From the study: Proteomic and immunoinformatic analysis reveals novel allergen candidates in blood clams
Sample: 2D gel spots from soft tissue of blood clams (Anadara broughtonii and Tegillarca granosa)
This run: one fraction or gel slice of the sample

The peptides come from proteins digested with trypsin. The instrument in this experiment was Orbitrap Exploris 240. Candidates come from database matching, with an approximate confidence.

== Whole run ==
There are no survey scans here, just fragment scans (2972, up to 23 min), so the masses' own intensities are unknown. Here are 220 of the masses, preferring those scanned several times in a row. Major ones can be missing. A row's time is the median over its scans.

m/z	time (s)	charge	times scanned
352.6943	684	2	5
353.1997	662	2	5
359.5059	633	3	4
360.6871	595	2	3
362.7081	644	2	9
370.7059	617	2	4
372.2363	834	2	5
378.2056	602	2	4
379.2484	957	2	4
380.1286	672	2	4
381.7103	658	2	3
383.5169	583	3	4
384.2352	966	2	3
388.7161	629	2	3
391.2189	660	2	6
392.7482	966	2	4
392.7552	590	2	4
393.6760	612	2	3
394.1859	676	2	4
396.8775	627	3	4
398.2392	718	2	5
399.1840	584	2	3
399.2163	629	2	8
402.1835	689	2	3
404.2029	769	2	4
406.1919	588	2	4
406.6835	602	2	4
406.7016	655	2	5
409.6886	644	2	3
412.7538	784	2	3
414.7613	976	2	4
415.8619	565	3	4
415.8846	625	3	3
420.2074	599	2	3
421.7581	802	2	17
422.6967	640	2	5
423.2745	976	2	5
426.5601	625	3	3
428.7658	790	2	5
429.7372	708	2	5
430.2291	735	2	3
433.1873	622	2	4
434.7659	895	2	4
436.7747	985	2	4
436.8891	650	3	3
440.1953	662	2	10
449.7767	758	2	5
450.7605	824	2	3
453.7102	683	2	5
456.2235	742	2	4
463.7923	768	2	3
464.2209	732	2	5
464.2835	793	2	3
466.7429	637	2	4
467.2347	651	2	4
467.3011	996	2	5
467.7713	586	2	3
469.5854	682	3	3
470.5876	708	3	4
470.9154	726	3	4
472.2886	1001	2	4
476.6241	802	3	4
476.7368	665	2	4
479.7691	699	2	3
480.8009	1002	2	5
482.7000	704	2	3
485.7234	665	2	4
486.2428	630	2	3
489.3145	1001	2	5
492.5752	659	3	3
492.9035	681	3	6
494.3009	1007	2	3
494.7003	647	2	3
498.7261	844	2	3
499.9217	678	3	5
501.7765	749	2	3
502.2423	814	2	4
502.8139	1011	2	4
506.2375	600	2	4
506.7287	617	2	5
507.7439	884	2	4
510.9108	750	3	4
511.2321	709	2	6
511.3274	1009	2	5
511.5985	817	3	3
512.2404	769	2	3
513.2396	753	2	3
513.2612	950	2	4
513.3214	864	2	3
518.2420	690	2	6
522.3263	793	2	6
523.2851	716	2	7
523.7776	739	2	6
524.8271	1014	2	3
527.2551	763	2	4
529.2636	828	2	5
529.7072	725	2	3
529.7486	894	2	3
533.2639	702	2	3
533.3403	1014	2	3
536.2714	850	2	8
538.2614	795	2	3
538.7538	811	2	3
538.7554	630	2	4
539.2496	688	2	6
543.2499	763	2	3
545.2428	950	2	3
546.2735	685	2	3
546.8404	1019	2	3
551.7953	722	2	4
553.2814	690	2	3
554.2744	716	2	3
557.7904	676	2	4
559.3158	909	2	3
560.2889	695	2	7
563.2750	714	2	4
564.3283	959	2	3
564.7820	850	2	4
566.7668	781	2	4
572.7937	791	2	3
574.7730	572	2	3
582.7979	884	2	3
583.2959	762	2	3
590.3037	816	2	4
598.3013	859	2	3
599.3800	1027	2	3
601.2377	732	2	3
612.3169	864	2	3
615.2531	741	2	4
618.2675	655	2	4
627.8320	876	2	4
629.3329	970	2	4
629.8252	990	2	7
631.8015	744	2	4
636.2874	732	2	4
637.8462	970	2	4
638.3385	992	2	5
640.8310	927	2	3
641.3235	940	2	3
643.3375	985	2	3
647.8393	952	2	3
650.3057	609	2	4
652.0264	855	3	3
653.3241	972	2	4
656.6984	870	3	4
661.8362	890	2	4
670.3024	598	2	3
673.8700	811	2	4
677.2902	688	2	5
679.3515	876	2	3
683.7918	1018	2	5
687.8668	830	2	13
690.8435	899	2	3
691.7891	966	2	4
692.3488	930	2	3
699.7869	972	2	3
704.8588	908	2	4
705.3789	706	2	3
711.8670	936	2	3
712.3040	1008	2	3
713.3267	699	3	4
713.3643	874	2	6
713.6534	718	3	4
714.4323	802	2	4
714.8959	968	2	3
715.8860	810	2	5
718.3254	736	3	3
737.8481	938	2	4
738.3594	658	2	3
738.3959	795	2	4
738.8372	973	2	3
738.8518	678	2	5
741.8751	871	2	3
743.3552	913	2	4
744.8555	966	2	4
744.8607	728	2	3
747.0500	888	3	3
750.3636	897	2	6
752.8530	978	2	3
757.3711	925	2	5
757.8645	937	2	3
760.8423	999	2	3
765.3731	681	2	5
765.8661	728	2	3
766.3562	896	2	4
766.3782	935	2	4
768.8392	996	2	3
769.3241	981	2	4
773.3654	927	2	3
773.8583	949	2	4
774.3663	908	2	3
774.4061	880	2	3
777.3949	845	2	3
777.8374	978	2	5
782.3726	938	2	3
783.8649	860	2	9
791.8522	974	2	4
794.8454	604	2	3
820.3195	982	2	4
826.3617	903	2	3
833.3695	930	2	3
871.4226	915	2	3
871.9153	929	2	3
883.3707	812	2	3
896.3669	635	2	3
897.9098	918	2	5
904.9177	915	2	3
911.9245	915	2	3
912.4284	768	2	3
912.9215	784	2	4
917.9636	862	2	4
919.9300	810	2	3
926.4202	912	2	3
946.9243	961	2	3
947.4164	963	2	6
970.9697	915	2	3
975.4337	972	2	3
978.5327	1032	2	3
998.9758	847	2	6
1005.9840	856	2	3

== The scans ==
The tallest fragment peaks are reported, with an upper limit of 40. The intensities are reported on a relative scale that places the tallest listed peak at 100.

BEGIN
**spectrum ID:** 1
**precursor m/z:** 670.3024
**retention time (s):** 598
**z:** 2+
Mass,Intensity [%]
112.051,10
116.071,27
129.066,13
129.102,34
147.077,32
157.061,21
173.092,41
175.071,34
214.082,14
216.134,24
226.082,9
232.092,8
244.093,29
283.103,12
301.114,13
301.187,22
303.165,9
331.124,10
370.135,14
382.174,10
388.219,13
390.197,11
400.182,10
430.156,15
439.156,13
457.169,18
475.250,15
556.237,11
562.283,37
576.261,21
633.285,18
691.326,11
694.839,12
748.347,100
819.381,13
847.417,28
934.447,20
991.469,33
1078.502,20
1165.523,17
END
Peak assignments:
m/z 116.071: y1 +P
m/z 173.092: y2 +G
m/z 301.187: y3 +K
m/z 388.219: y4 +S
m/z 475.250: y5 +S
m/z 562.283: y6 +S
m/z 691.326: y7 +E
m/z 748.347: y8 +G
m/z 847.417: y9 +V
m/z 934.447: y10 +S
m/z 991.469: y11 +G
m/z 1078.502: y12 +S
m/z 1165.523: y13 +S
m/z 175.071: b2 +SS
m/z 157.061: b2-18
m/z 244.093: b3-18
m/z 331.124: b4-18
m/z 147.077: a2
m/z 214.082: internal SSG-18
m/z 216.134: internal SK
m/z 232.092: internal SSG
m/z 303.165: internal SSK
m/z 390.197: internal SSSK
Proposed sequence: SSSSGSVGESSSKGP (99%)

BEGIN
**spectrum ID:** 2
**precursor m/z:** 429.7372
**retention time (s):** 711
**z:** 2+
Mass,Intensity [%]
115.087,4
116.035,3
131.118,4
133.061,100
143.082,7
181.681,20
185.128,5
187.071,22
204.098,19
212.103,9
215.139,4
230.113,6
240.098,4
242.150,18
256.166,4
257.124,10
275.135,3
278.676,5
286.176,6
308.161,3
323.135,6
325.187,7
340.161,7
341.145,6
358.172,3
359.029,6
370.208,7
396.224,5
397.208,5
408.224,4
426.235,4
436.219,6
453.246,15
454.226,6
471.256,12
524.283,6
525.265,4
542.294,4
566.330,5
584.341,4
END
Peak assignments:
m/z 133.061: y1 +N
m/z 204.098: y2 +A
m/z 275.135: y3 +A
m/z 242.150: b2 +IQ
m/z 370.208: b3 +Q
m/z 471.256: b4 +T
m/z 584.341: b5 +I
m/z 116.035: y1-17
m/z 187.071: y2-17
m/z 257.124: y3-18
m/z 453.246: b4-18
m/z 454.226: b4-17
m/z 566.330: b5-18
m/z 115.087: internal AA-28
m/z 143.082: internal AA
m/z 185.128: internal IA
m/z 212.103: internal QT-18
m/z 215.139: internal TI
m/z 230.113: internal QT
m/z 256.166: internal IAA
m/z 286.176: internal TIA
m/z 340.161: internal QQT-18
m/z 358.172: internal QQT
Proposed sequence: IQQTIAAN (99%)

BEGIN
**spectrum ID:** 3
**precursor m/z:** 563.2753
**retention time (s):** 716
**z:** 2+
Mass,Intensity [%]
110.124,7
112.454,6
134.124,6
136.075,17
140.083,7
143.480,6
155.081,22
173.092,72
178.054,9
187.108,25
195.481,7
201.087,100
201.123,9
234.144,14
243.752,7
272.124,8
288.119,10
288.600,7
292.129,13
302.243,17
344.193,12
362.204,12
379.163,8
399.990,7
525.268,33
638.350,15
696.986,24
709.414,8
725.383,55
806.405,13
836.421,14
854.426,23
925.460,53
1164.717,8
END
Peak assignments:
m/z 234.144: y2 +SK
m/z 362.204: y3 +Q
m/z 525.268: y4 +Y
m/z 638.350: y5 +L
m/z 725.383: y6 +S
m/z 854.426: y7 +E
m/z 925.460: y8 +A
m/z 201.087: b2 +AE
m/z 272.124: b3 +A
m/z 344.193: y3-18
m/z 836.421: y7-18
m/z 173.092: a2
m/z 201.123: internal SL
m/z 288.119: internal AES
m/z 292.129: internal YQ
m/z 379.163: internal YQS
m/z 136.075: imm. Y
Proposed sequence: AEAESLYQSK (99%)

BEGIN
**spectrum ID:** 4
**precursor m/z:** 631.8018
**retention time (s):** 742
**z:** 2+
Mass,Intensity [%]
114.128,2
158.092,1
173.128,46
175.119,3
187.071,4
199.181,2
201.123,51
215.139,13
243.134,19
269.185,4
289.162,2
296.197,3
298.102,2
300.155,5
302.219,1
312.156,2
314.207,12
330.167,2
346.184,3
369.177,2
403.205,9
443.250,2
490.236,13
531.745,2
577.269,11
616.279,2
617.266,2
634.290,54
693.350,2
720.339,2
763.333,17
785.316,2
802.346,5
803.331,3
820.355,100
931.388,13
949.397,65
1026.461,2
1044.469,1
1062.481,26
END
Peak assignments:
m/z 175.119: y1 +R
m/z 289.162: y3 +GG
m/z 346.184: y4 +G
m/z 403.205: y5 +G
m/z 490.236: y6 +S
m/z 577.269: y7 +S
m/z 634.290: y8 +G
m/z 763.333: y9 +E
m/z 820.355: y10 +G
m/z 949.397: y11 +E
m/z 1062.481: y12 +L
m/z 531.745: y12^2
m/z 201.123: b2 +SL
m/z 314.207: b3 +L
m/z 443.250: b4 +E
m/z 158.092: y1-17
m/z 616.279: y8-18
m/z 617.266: y8-17
m/z 802.346: y10-18
m/z 803.331: y10-17
m/z 931.388: y11-18
m/z 1044.469: y12-18
m/z 296.197: b3-18
m/z 173.128: a2
m/z 187.071: internal EG
m/z 215.139: internal LE-28
m/z 243.134: internal LE
m/z 300.155: internal LEG
Proposed sequence: SLLEGEGSSGGGGR (99%)

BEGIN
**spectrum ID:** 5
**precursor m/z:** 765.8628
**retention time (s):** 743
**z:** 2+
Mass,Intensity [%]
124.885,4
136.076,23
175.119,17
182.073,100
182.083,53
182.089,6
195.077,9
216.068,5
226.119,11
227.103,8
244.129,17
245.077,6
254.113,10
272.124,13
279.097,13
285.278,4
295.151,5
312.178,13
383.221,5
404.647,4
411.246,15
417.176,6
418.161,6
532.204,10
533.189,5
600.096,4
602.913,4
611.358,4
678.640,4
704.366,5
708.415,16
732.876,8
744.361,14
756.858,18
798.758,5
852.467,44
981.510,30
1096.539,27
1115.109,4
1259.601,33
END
Peak assignments:
m/z 175.119: y1 +R
m/z 312.178: y2 +H
m/z 411.246: y3 +V
m/z 611.358: y5 +SI
m/z 708.415: y6 +P
m/z 383.221: y7^2 +G
m/z 852.467: y8 +S
m/z 981.510: y9 +E
m/z 295.151: y2-17
m/z 532.204: b4-18
m/z 533.189: b4-17
m/z 756.858: prec-18^2
m/z 136.076: imm. Y
Proposed sequence: QEYEESGPSIVHR (99%)

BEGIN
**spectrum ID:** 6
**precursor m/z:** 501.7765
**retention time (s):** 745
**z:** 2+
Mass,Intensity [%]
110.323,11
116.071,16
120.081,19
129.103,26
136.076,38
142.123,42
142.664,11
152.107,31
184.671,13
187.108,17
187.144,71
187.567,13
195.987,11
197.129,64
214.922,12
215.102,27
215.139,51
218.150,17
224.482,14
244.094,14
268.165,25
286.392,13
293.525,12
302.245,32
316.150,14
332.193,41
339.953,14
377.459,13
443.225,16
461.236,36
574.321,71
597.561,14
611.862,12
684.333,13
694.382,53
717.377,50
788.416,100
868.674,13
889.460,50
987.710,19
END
Peak assignments:
m/z 218.150: y2 +AK
m/z 332.193: y3 +N
m/z 461.236: y4 +E
m/z 574.321: y5 +I
m/z 717.377: y6 +E[Methyl]
m/z 788.416: y7 +A
m/z 889.460: y8 +T
m/z 215.139: b2 +LT
m/z 129.103: y1-18
m/z 443.225: y4-18
m/z 197.129: b2-18
m/z 268.165: b3-18
m/z 187.144: a2
m/z 187.108: internal AE[Methyl]-28
m/z 215.102: internal AE[Methyl]
m/z 244.094: internal EN
m/z 316.150: internal TAE[Methyl]
Proposed sequence: LTAE[Methyl]IENAK (90%)

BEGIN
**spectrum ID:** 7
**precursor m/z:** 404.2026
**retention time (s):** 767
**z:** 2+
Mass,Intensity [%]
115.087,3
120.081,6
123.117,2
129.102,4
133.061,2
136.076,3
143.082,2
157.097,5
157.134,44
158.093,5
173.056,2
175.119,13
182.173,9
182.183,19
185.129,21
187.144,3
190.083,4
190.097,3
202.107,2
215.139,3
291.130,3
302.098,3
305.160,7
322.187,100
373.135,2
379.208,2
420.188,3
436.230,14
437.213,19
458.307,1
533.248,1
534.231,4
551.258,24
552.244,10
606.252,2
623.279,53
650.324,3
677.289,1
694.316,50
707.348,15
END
Peak assignments:
m/z 175.119: y1 +R
m/z 322.187: y2 +F
m/z 437.213: y3 +D
m/z 552.244: y4 +D
m/z 623.279: y5 +A
m/z 694.316: y6 +A
m/z 185.129: b2 +LA
m/z 158.093: y1-17
m/z 305.160: y2-17
m/z 420.188: y3-17
m/z 534.231: y4-18
m/z 606.252: y5-17
m/z 677.289: y6-17
m/z 157.134: a2
m/z 115.087: internal AA-28
m/z 143.082: internal AA
m/z 302.098: internal ADD
m/z 373.135: internal AADD
m/z 120.081: imm. F
Proposed sequence: LAADDFR (99%)

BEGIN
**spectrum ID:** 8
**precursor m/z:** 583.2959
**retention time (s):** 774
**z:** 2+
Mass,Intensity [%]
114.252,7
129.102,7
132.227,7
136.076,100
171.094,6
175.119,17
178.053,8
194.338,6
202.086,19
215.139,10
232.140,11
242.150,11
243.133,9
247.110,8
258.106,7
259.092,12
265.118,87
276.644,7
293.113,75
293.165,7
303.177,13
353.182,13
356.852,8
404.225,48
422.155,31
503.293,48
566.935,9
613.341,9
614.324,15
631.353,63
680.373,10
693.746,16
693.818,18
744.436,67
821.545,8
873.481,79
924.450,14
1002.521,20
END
Peak assignments:
m/z 175.119: y1 +R
m/z 232.140: y2 +G
m/z 303.177: y3 +A
m/z 404.225: y4 +T
m/z 503.293: y5 +V
m/z 631.353: y6 +Q
m/z 744.436: y7 +L
m/z 873.481: y8 +E
m/z 1002.521: y9 +E
m/z 293.113: b2 +YE
m/z 422.155: b3 +E
m/z 613.341: y6-18
m/z 614.324: y6-17
m/z 265.118: a2
m/z 215.139: internal EL-28
m/z 242.150: internal LQ
m/z 243.133: internal EL
m/z 259.092: internal EE
m/z 136.076: imm. Y
Proposed sequence: YEELQVTAGR (99%)

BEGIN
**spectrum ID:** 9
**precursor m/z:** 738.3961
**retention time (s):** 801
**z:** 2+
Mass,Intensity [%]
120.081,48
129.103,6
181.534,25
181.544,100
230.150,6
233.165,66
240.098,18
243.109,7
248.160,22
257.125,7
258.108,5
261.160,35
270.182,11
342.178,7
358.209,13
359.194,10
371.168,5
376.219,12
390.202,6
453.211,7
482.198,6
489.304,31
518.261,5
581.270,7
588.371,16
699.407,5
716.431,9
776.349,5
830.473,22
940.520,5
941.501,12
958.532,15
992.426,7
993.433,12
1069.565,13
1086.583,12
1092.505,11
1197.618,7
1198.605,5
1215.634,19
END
Peak assignments:
m/z 248.160: y2 +TK
m/z 376.219: y3 +Q
m/z 489.304: y4 +L
m/z 588.371: y5 +V
m/z 716.431: y6 +Q
m/z 830.473: y7 +N
m/z 958.532: y8 +Q
m/z 1086.583: y9 +Q
m/z 1215.634: y10 +E
m/z 261.160: b2 +FL
m/z 390.202: b3 +E
m/z 518.261: b4 +Q
m/z 129.103: y1-18
m/z 230.150: y2-18
m/z 358.209: y3-18
m/z 359.194: y3-17
m/z 699.407: y6-17
m/z 940.520: y8-18
m/z 941.501: y8-17
m/z 1069.565: y9-17
m/z 1197.618: y10-18
m/z 1198.605: y10-17
m/z 233.165: a2
m/z 240.098: internal EQ-18
m/z 243.109: internal QN
m/z 257.125: internal QQ
m/z 258.108: internal EQ
m/z 342.178: internal NQV
m/z 371.168: internal QQN
m/z 120.081: imm. F
Proposed sequence: FLEQQNQVLQTK (99%)

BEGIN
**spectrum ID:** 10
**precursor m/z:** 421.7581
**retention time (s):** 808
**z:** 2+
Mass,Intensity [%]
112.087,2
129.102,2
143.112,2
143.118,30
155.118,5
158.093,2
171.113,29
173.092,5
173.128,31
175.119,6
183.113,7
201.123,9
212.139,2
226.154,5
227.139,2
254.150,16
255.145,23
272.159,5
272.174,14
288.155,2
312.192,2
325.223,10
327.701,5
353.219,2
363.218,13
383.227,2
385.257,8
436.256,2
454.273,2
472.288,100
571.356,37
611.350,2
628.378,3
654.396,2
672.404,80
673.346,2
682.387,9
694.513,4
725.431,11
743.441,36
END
Peak assignments:
m/z 175.119: y1 +R
m/z 272.174: y2 +P
m/z 385.257: y3 +L
m/z 472.288: y4 +S
m/z 672.404: y6 +TV
m/z 743.441: y7 +A
m/z 171.113: b2 +VA
m/z 272.159: b3 +T
m/z 158.093: y1-17
m/z 255.145: y2-17
m/z 454.273: y4-18
m/z 654.396: y6-18
m/z 327.701: y6-18^2
m/z 725.431: y7-18
m/z 363.218: y7-18^2
m/z 254.150: b3-18
m/z 353.219: b4-18
m/z 143.118: a2
m/z 173.092: internal AT
m/z 173.128: internal TV-28
m/z 183.113: internal TV-18
m/z 201.123: internal TV
m/z 288.155: internal TVS
m/z 112.087: imm. R-17
Proposed sequence: VATVSLPR (99%)

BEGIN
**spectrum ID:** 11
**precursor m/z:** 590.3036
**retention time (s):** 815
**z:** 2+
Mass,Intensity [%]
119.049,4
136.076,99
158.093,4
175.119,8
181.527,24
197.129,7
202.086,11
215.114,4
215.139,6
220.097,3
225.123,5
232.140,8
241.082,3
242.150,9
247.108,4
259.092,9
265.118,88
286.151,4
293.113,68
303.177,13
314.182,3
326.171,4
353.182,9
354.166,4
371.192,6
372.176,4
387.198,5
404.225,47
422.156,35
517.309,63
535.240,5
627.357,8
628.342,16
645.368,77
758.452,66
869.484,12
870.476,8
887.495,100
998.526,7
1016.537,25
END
Peak assignments:
m/z 175.119: y1 +R
m/z 232.140: y2 +G
m/z 303.177: y3 +A
m/z 404.225: y4 +T
m/z 517.309: y5 +I
m/z 645.368: y6 +Q
m/z 758.452: y7 +L
m/z 887.495: y8 +E
m/z 1016.537: y9 +E
m/z 293.113: b2 +YE
m/z 422.156: b3 +E
m/z 535.240: b4 +L
m/z 158.093: y1-17
m/z 215.114: y2-17
m/z 286.151: y3-17
m/z 387.198: y4-17
m/z 627.357: y6-18
m/z 628.342: y6-17
m/z 314.182: y6-18^2
m/z 869.484: y8-18
m/z 870.476: y8-17
m/z 998.526: y9-18
m/z 265.118: a2
m/z 197.129: internal IT-18
m/z 215.139: internal IT
m/z 241.082: internal EE-18
m/z 242.150: internal LQ
m/z 259.092: internal EE
m/z 353.182: internal ELQ-18
m/z 354.166: internal EEL-18
m/z 371.192: internal ELQ
m/z 372.176: internal EEL
m/z 136.076: imm. Y
Proposed sequence: YEELQITAGR (99%)

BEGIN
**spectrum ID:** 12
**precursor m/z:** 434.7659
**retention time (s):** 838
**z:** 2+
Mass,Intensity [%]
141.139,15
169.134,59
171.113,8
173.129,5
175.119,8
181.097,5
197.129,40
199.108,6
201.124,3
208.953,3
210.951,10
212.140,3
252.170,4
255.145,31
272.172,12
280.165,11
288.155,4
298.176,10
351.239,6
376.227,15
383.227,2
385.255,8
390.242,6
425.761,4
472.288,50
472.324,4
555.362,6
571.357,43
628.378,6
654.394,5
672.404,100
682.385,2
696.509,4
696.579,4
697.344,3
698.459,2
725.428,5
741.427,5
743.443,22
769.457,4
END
Peak assignments:
m/z 175.119: y1 +R
m/z 272.172: y2 +P
m/z 672.404: y5 +MLR
m/z 769.457: y6 +P
m/z 197.129: b2 +VP
m/z 255.145: y2-17
m/z 169.134: a2
m/z 425.761: prec-18^2
Proposed sequence: VPMLRPR (25%) or LSPVISPR (15%) or LQELLPR (15%) or [Dimethyl]-APSSLPLR (10%)
More than one peptide fits the precursor and some of the fragments.

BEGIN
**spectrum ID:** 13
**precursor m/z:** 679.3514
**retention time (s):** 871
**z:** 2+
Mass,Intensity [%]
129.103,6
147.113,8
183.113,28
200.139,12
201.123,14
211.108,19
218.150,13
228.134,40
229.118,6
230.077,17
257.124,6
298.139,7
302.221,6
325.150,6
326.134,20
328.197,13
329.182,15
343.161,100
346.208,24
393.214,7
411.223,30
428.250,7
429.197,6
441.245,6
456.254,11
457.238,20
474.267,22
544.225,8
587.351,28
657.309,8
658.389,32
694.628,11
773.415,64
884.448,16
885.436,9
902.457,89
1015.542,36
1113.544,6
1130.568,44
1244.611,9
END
Peak assignments:
m/z 147.113: y1 +K
m/z 218.150: y2 +A
m/z 346.208: y3 +Q
m/z 474.267: y4 +Q
m/z 587.351: y5 +L
m/z 658.389: y6 +A
m/z 773.415: y7 +D
m/z 902.457: y8 +E
m/z 1015.542: y9 +L
m/z 1130.568: y10 +D
m/z 1244.611: y11 +N
m/z 228.134: b2 +LN
m/z 343.161: b3 +D
m/z 129.103: y1-18
m/z 201.123: y2-17
m/z 328.197: y3-18
m/z 329.182: y3-17
m/z 456.254: y4-18
m/z 457.238: y4-17
m/z 885.436: y8-17
m/z 1113.544: y10-17
m/z 211.108: b2-17
m/z 325.150: b3-18
m/z 326.134: b3-17
m/z 200.139: a2
m/z 229.118: internal DL
m/z 230.077: internal ND
m/z 257.124: internal QQ
m/z 429.197: internal LEDA
m/z 441.245: internal ALQQ
Proposed sequence: LNDLEDALQQAK (99%)

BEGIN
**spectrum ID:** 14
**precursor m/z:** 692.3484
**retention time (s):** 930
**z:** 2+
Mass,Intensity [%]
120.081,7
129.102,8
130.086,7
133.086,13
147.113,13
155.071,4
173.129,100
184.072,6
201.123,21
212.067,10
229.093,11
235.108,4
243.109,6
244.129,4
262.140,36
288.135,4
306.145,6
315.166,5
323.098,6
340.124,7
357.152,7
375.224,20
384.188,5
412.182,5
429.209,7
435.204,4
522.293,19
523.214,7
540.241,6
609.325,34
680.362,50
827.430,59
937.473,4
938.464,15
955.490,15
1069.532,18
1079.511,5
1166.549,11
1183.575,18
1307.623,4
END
Peak assignments:
m/z 147.113: y1 +K
m/z 262.140: y2 +D
m/z 375.224: y3 +I
m/z 522.293: y4 +F
m/z 609.325: y5 +S
m/z 680.362: y6 +A
m/z 827.430: y7 +F
m/z 955.490: y8 +Q
m/z 1069.532: y9 +N
m/z 1183.575: y10 +N
m/z 201.123: b2 +SL
m/z 315.166: b3 +N
m/z 429.209: b4 +N
m/z 129.102: y1-18
m/z 130.086: y1-17
m/z 244.129: y2-18
m/z 937.473: y8-18
m/z 938.464: y8-17
m/z 1166.549: y10-17
m/z 412.182: b4-17
m/z 540.241: b5-17
m/z 173.129: a2
m/z 229.093: internal NN
m/z 235.108: internal SF
m/z 243.109: internal NQ
m/z 288.135: internal FAS-18
m/z 306.145: internal FAS
m/z 357.152: internal NNQ
m/z 120.081: imm. F
Proposed sequence: SLNNQFASFIDK (99%)

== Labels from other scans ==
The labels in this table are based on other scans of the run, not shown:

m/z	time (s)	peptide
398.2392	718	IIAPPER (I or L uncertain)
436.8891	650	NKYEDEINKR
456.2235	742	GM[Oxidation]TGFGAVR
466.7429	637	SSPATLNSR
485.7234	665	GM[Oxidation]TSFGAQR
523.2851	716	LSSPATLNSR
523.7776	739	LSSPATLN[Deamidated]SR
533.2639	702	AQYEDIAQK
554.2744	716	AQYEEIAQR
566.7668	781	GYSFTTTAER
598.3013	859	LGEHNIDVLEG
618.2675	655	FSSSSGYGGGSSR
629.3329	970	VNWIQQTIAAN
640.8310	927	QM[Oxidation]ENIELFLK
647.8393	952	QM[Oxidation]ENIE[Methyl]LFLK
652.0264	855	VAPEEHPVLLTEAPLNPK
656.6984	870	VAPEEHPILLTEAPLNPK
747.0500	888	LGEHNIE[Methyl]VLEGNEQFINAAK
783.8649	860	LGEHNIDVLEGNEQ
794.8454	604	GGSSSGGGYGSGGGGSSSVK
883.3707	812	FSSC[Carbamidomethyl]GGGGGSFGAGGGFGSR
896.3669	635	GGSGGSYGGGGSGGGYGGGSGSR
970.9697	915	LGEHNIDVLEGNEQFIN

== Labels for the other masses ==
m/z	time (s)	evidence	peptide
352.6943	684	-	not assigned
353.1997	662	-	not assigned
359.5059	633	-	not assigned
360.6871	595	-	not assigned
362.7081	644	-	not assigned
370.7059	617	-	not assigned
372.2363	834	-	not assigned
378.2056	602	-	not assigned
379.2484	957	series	probably an ethoxylated polymer, one of a series 44.026 Da apart in neutral mass
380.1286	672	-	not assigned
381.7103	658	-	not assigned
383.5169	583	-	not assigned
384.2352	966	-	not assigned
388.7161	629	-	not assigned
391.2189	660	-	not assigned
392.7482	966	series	probably an ethoxylated polymer, one of a series 44.026 Da apart in neutral mass
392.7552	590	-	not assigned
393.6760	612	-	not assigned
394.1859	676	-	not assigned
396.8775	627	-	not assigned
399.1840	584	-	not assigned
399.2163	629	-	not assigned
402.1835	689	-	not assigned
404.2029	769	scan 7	LAADDFR
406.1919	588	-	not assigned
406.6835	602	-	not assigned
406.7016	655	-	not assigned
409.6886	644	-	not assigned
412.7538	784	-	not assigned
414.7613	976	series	probably an ethoxylated polymer, one of a series 44.026 Da apart in neutral mass
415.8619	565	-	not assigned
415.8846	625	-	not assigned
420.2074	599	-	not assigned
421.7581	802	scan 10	VATVSLPR
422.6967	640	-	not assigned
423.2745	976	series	probably an ethoxylated polymer, one of a series 44.026 Da apart in neutral mass
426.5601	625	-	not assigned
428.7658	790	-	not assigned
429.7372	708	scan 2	IQQTIAAN
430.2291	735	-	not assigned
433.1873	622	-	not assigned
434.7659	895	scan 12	VPMLRPR (only a guess)
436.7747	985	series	probably an ethoxylated polymer, one of a series 44.026 Da apart in neutral mass
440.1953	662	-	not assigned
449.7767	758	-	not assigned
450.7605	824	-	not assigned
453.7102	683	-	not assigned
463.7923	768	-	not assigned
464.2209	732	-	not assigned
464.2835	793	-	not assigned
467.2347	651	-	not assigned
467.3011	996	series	probably an ethoxylated polymer, one of a series 44.026 Da apart in neutral mass
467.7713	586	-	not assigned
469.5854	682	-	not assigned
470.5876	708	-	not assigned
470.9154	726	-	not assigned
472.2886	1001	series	probably an ethoxylated polymer, one of a series 44.026 Da apart in neutral mass
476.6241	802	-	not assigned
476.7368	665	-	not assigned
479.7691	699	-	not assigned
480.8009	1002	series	probably an ethoxylated polymer, one of a series 44.026 Da apart in neutral mass
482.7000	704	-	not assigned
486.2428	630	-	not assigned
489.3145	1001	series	probably an ethoxylated polymer, one of a series 44.026 Da apart in neutral mass
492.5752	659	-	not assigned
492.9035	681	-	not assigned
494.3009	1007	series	probably an ethoxylated polymer, one of a series 44.026 Da apart in neutral mass
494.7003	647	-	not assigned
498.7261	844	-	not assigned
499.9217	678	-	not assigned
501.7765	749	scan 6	LTAE[Methyl]IENAK
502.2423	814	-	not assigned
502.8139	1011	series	probably an ethoxylated polymer, one of a series 44.026 Da apart in neutral mass
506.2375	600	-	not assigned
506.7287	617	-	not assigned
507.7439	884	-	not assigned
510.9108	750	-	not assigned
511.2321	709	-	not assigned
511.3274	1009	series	probably an ethoxylated polymer, one of a series 44.026 Da apart in neutral mass
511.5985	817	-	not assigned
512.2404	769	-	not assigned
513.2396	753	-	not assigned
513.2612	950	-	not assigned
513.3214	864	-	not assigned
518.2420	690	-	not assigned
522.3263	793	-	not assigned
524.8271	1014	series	probably an ethoxylated polymer, one of a series 44.026 Da apart in neutral mass
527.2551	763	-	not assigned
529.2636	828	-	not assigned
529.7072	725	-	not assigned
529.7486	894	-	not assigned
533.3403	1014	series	probably an ethoxylated polymer, one of a series 44.026 Da apart in neutral mass
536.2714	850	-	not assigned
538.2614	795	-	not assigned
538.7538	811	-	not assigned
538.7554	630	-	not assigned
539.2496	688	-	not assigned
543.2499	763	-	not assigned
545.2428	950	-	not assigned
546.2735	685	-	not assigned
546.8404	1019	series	probably an ethoxylated polymer, one of a series 44.026 Da apart in neutral mass
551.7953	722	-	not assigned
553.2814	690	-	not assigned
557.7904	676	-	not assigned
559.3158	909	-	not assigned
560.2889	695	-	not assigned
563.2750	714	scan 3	AEAESLYQSK
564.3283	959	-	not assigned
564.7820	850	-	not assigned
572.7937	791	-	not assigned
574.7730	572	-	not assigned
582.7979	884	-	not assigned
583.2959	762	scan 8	YEELQVTAGR
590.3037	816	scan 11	YEELQITAGR
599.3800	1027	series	probably an ethoxylated polymer, one of a series 44.026 Da apart in neutral mass
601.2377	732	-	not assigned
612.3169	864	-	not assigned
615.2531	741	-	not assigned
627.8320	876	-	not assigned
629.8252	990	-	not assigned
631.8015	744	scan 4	SLLEGEGSSGGGGR
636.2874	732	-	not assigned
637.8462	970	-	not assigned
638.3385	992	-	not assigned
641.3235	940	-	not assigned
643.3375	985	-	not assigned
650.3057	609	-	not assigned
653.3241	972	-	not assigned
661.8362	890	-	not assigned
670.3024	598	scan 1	SSSSGSVGESSSKGP
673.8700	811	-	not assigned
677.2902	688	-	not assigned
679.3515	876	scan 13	LNDLEDALQQAK
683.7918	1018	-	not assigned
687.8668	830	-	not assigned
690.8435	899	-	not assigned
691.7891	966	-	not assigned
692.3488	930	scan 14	SLNNQFASFIDK
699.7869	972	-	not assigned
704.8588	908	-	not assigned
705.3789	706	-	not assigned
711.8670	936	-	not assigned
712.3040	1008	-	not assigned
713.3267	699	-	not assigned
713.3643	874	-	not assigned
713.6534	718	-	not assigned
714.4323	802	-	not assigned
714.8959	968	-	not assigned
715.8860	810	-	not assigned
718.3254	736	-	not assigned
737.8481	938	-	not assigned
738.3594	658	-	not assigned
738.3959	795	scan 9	FLEQQNQVLQTK
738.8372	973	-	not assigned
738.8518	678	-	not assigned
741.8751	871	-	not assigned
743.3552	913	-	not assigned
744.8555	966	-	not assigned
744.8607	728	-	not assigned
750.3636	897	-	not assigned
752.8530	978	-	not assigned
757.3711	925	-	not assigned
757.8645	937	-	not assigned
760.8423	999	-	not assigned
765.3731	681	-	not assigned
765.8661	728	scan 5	QEYEESGPSIVHR
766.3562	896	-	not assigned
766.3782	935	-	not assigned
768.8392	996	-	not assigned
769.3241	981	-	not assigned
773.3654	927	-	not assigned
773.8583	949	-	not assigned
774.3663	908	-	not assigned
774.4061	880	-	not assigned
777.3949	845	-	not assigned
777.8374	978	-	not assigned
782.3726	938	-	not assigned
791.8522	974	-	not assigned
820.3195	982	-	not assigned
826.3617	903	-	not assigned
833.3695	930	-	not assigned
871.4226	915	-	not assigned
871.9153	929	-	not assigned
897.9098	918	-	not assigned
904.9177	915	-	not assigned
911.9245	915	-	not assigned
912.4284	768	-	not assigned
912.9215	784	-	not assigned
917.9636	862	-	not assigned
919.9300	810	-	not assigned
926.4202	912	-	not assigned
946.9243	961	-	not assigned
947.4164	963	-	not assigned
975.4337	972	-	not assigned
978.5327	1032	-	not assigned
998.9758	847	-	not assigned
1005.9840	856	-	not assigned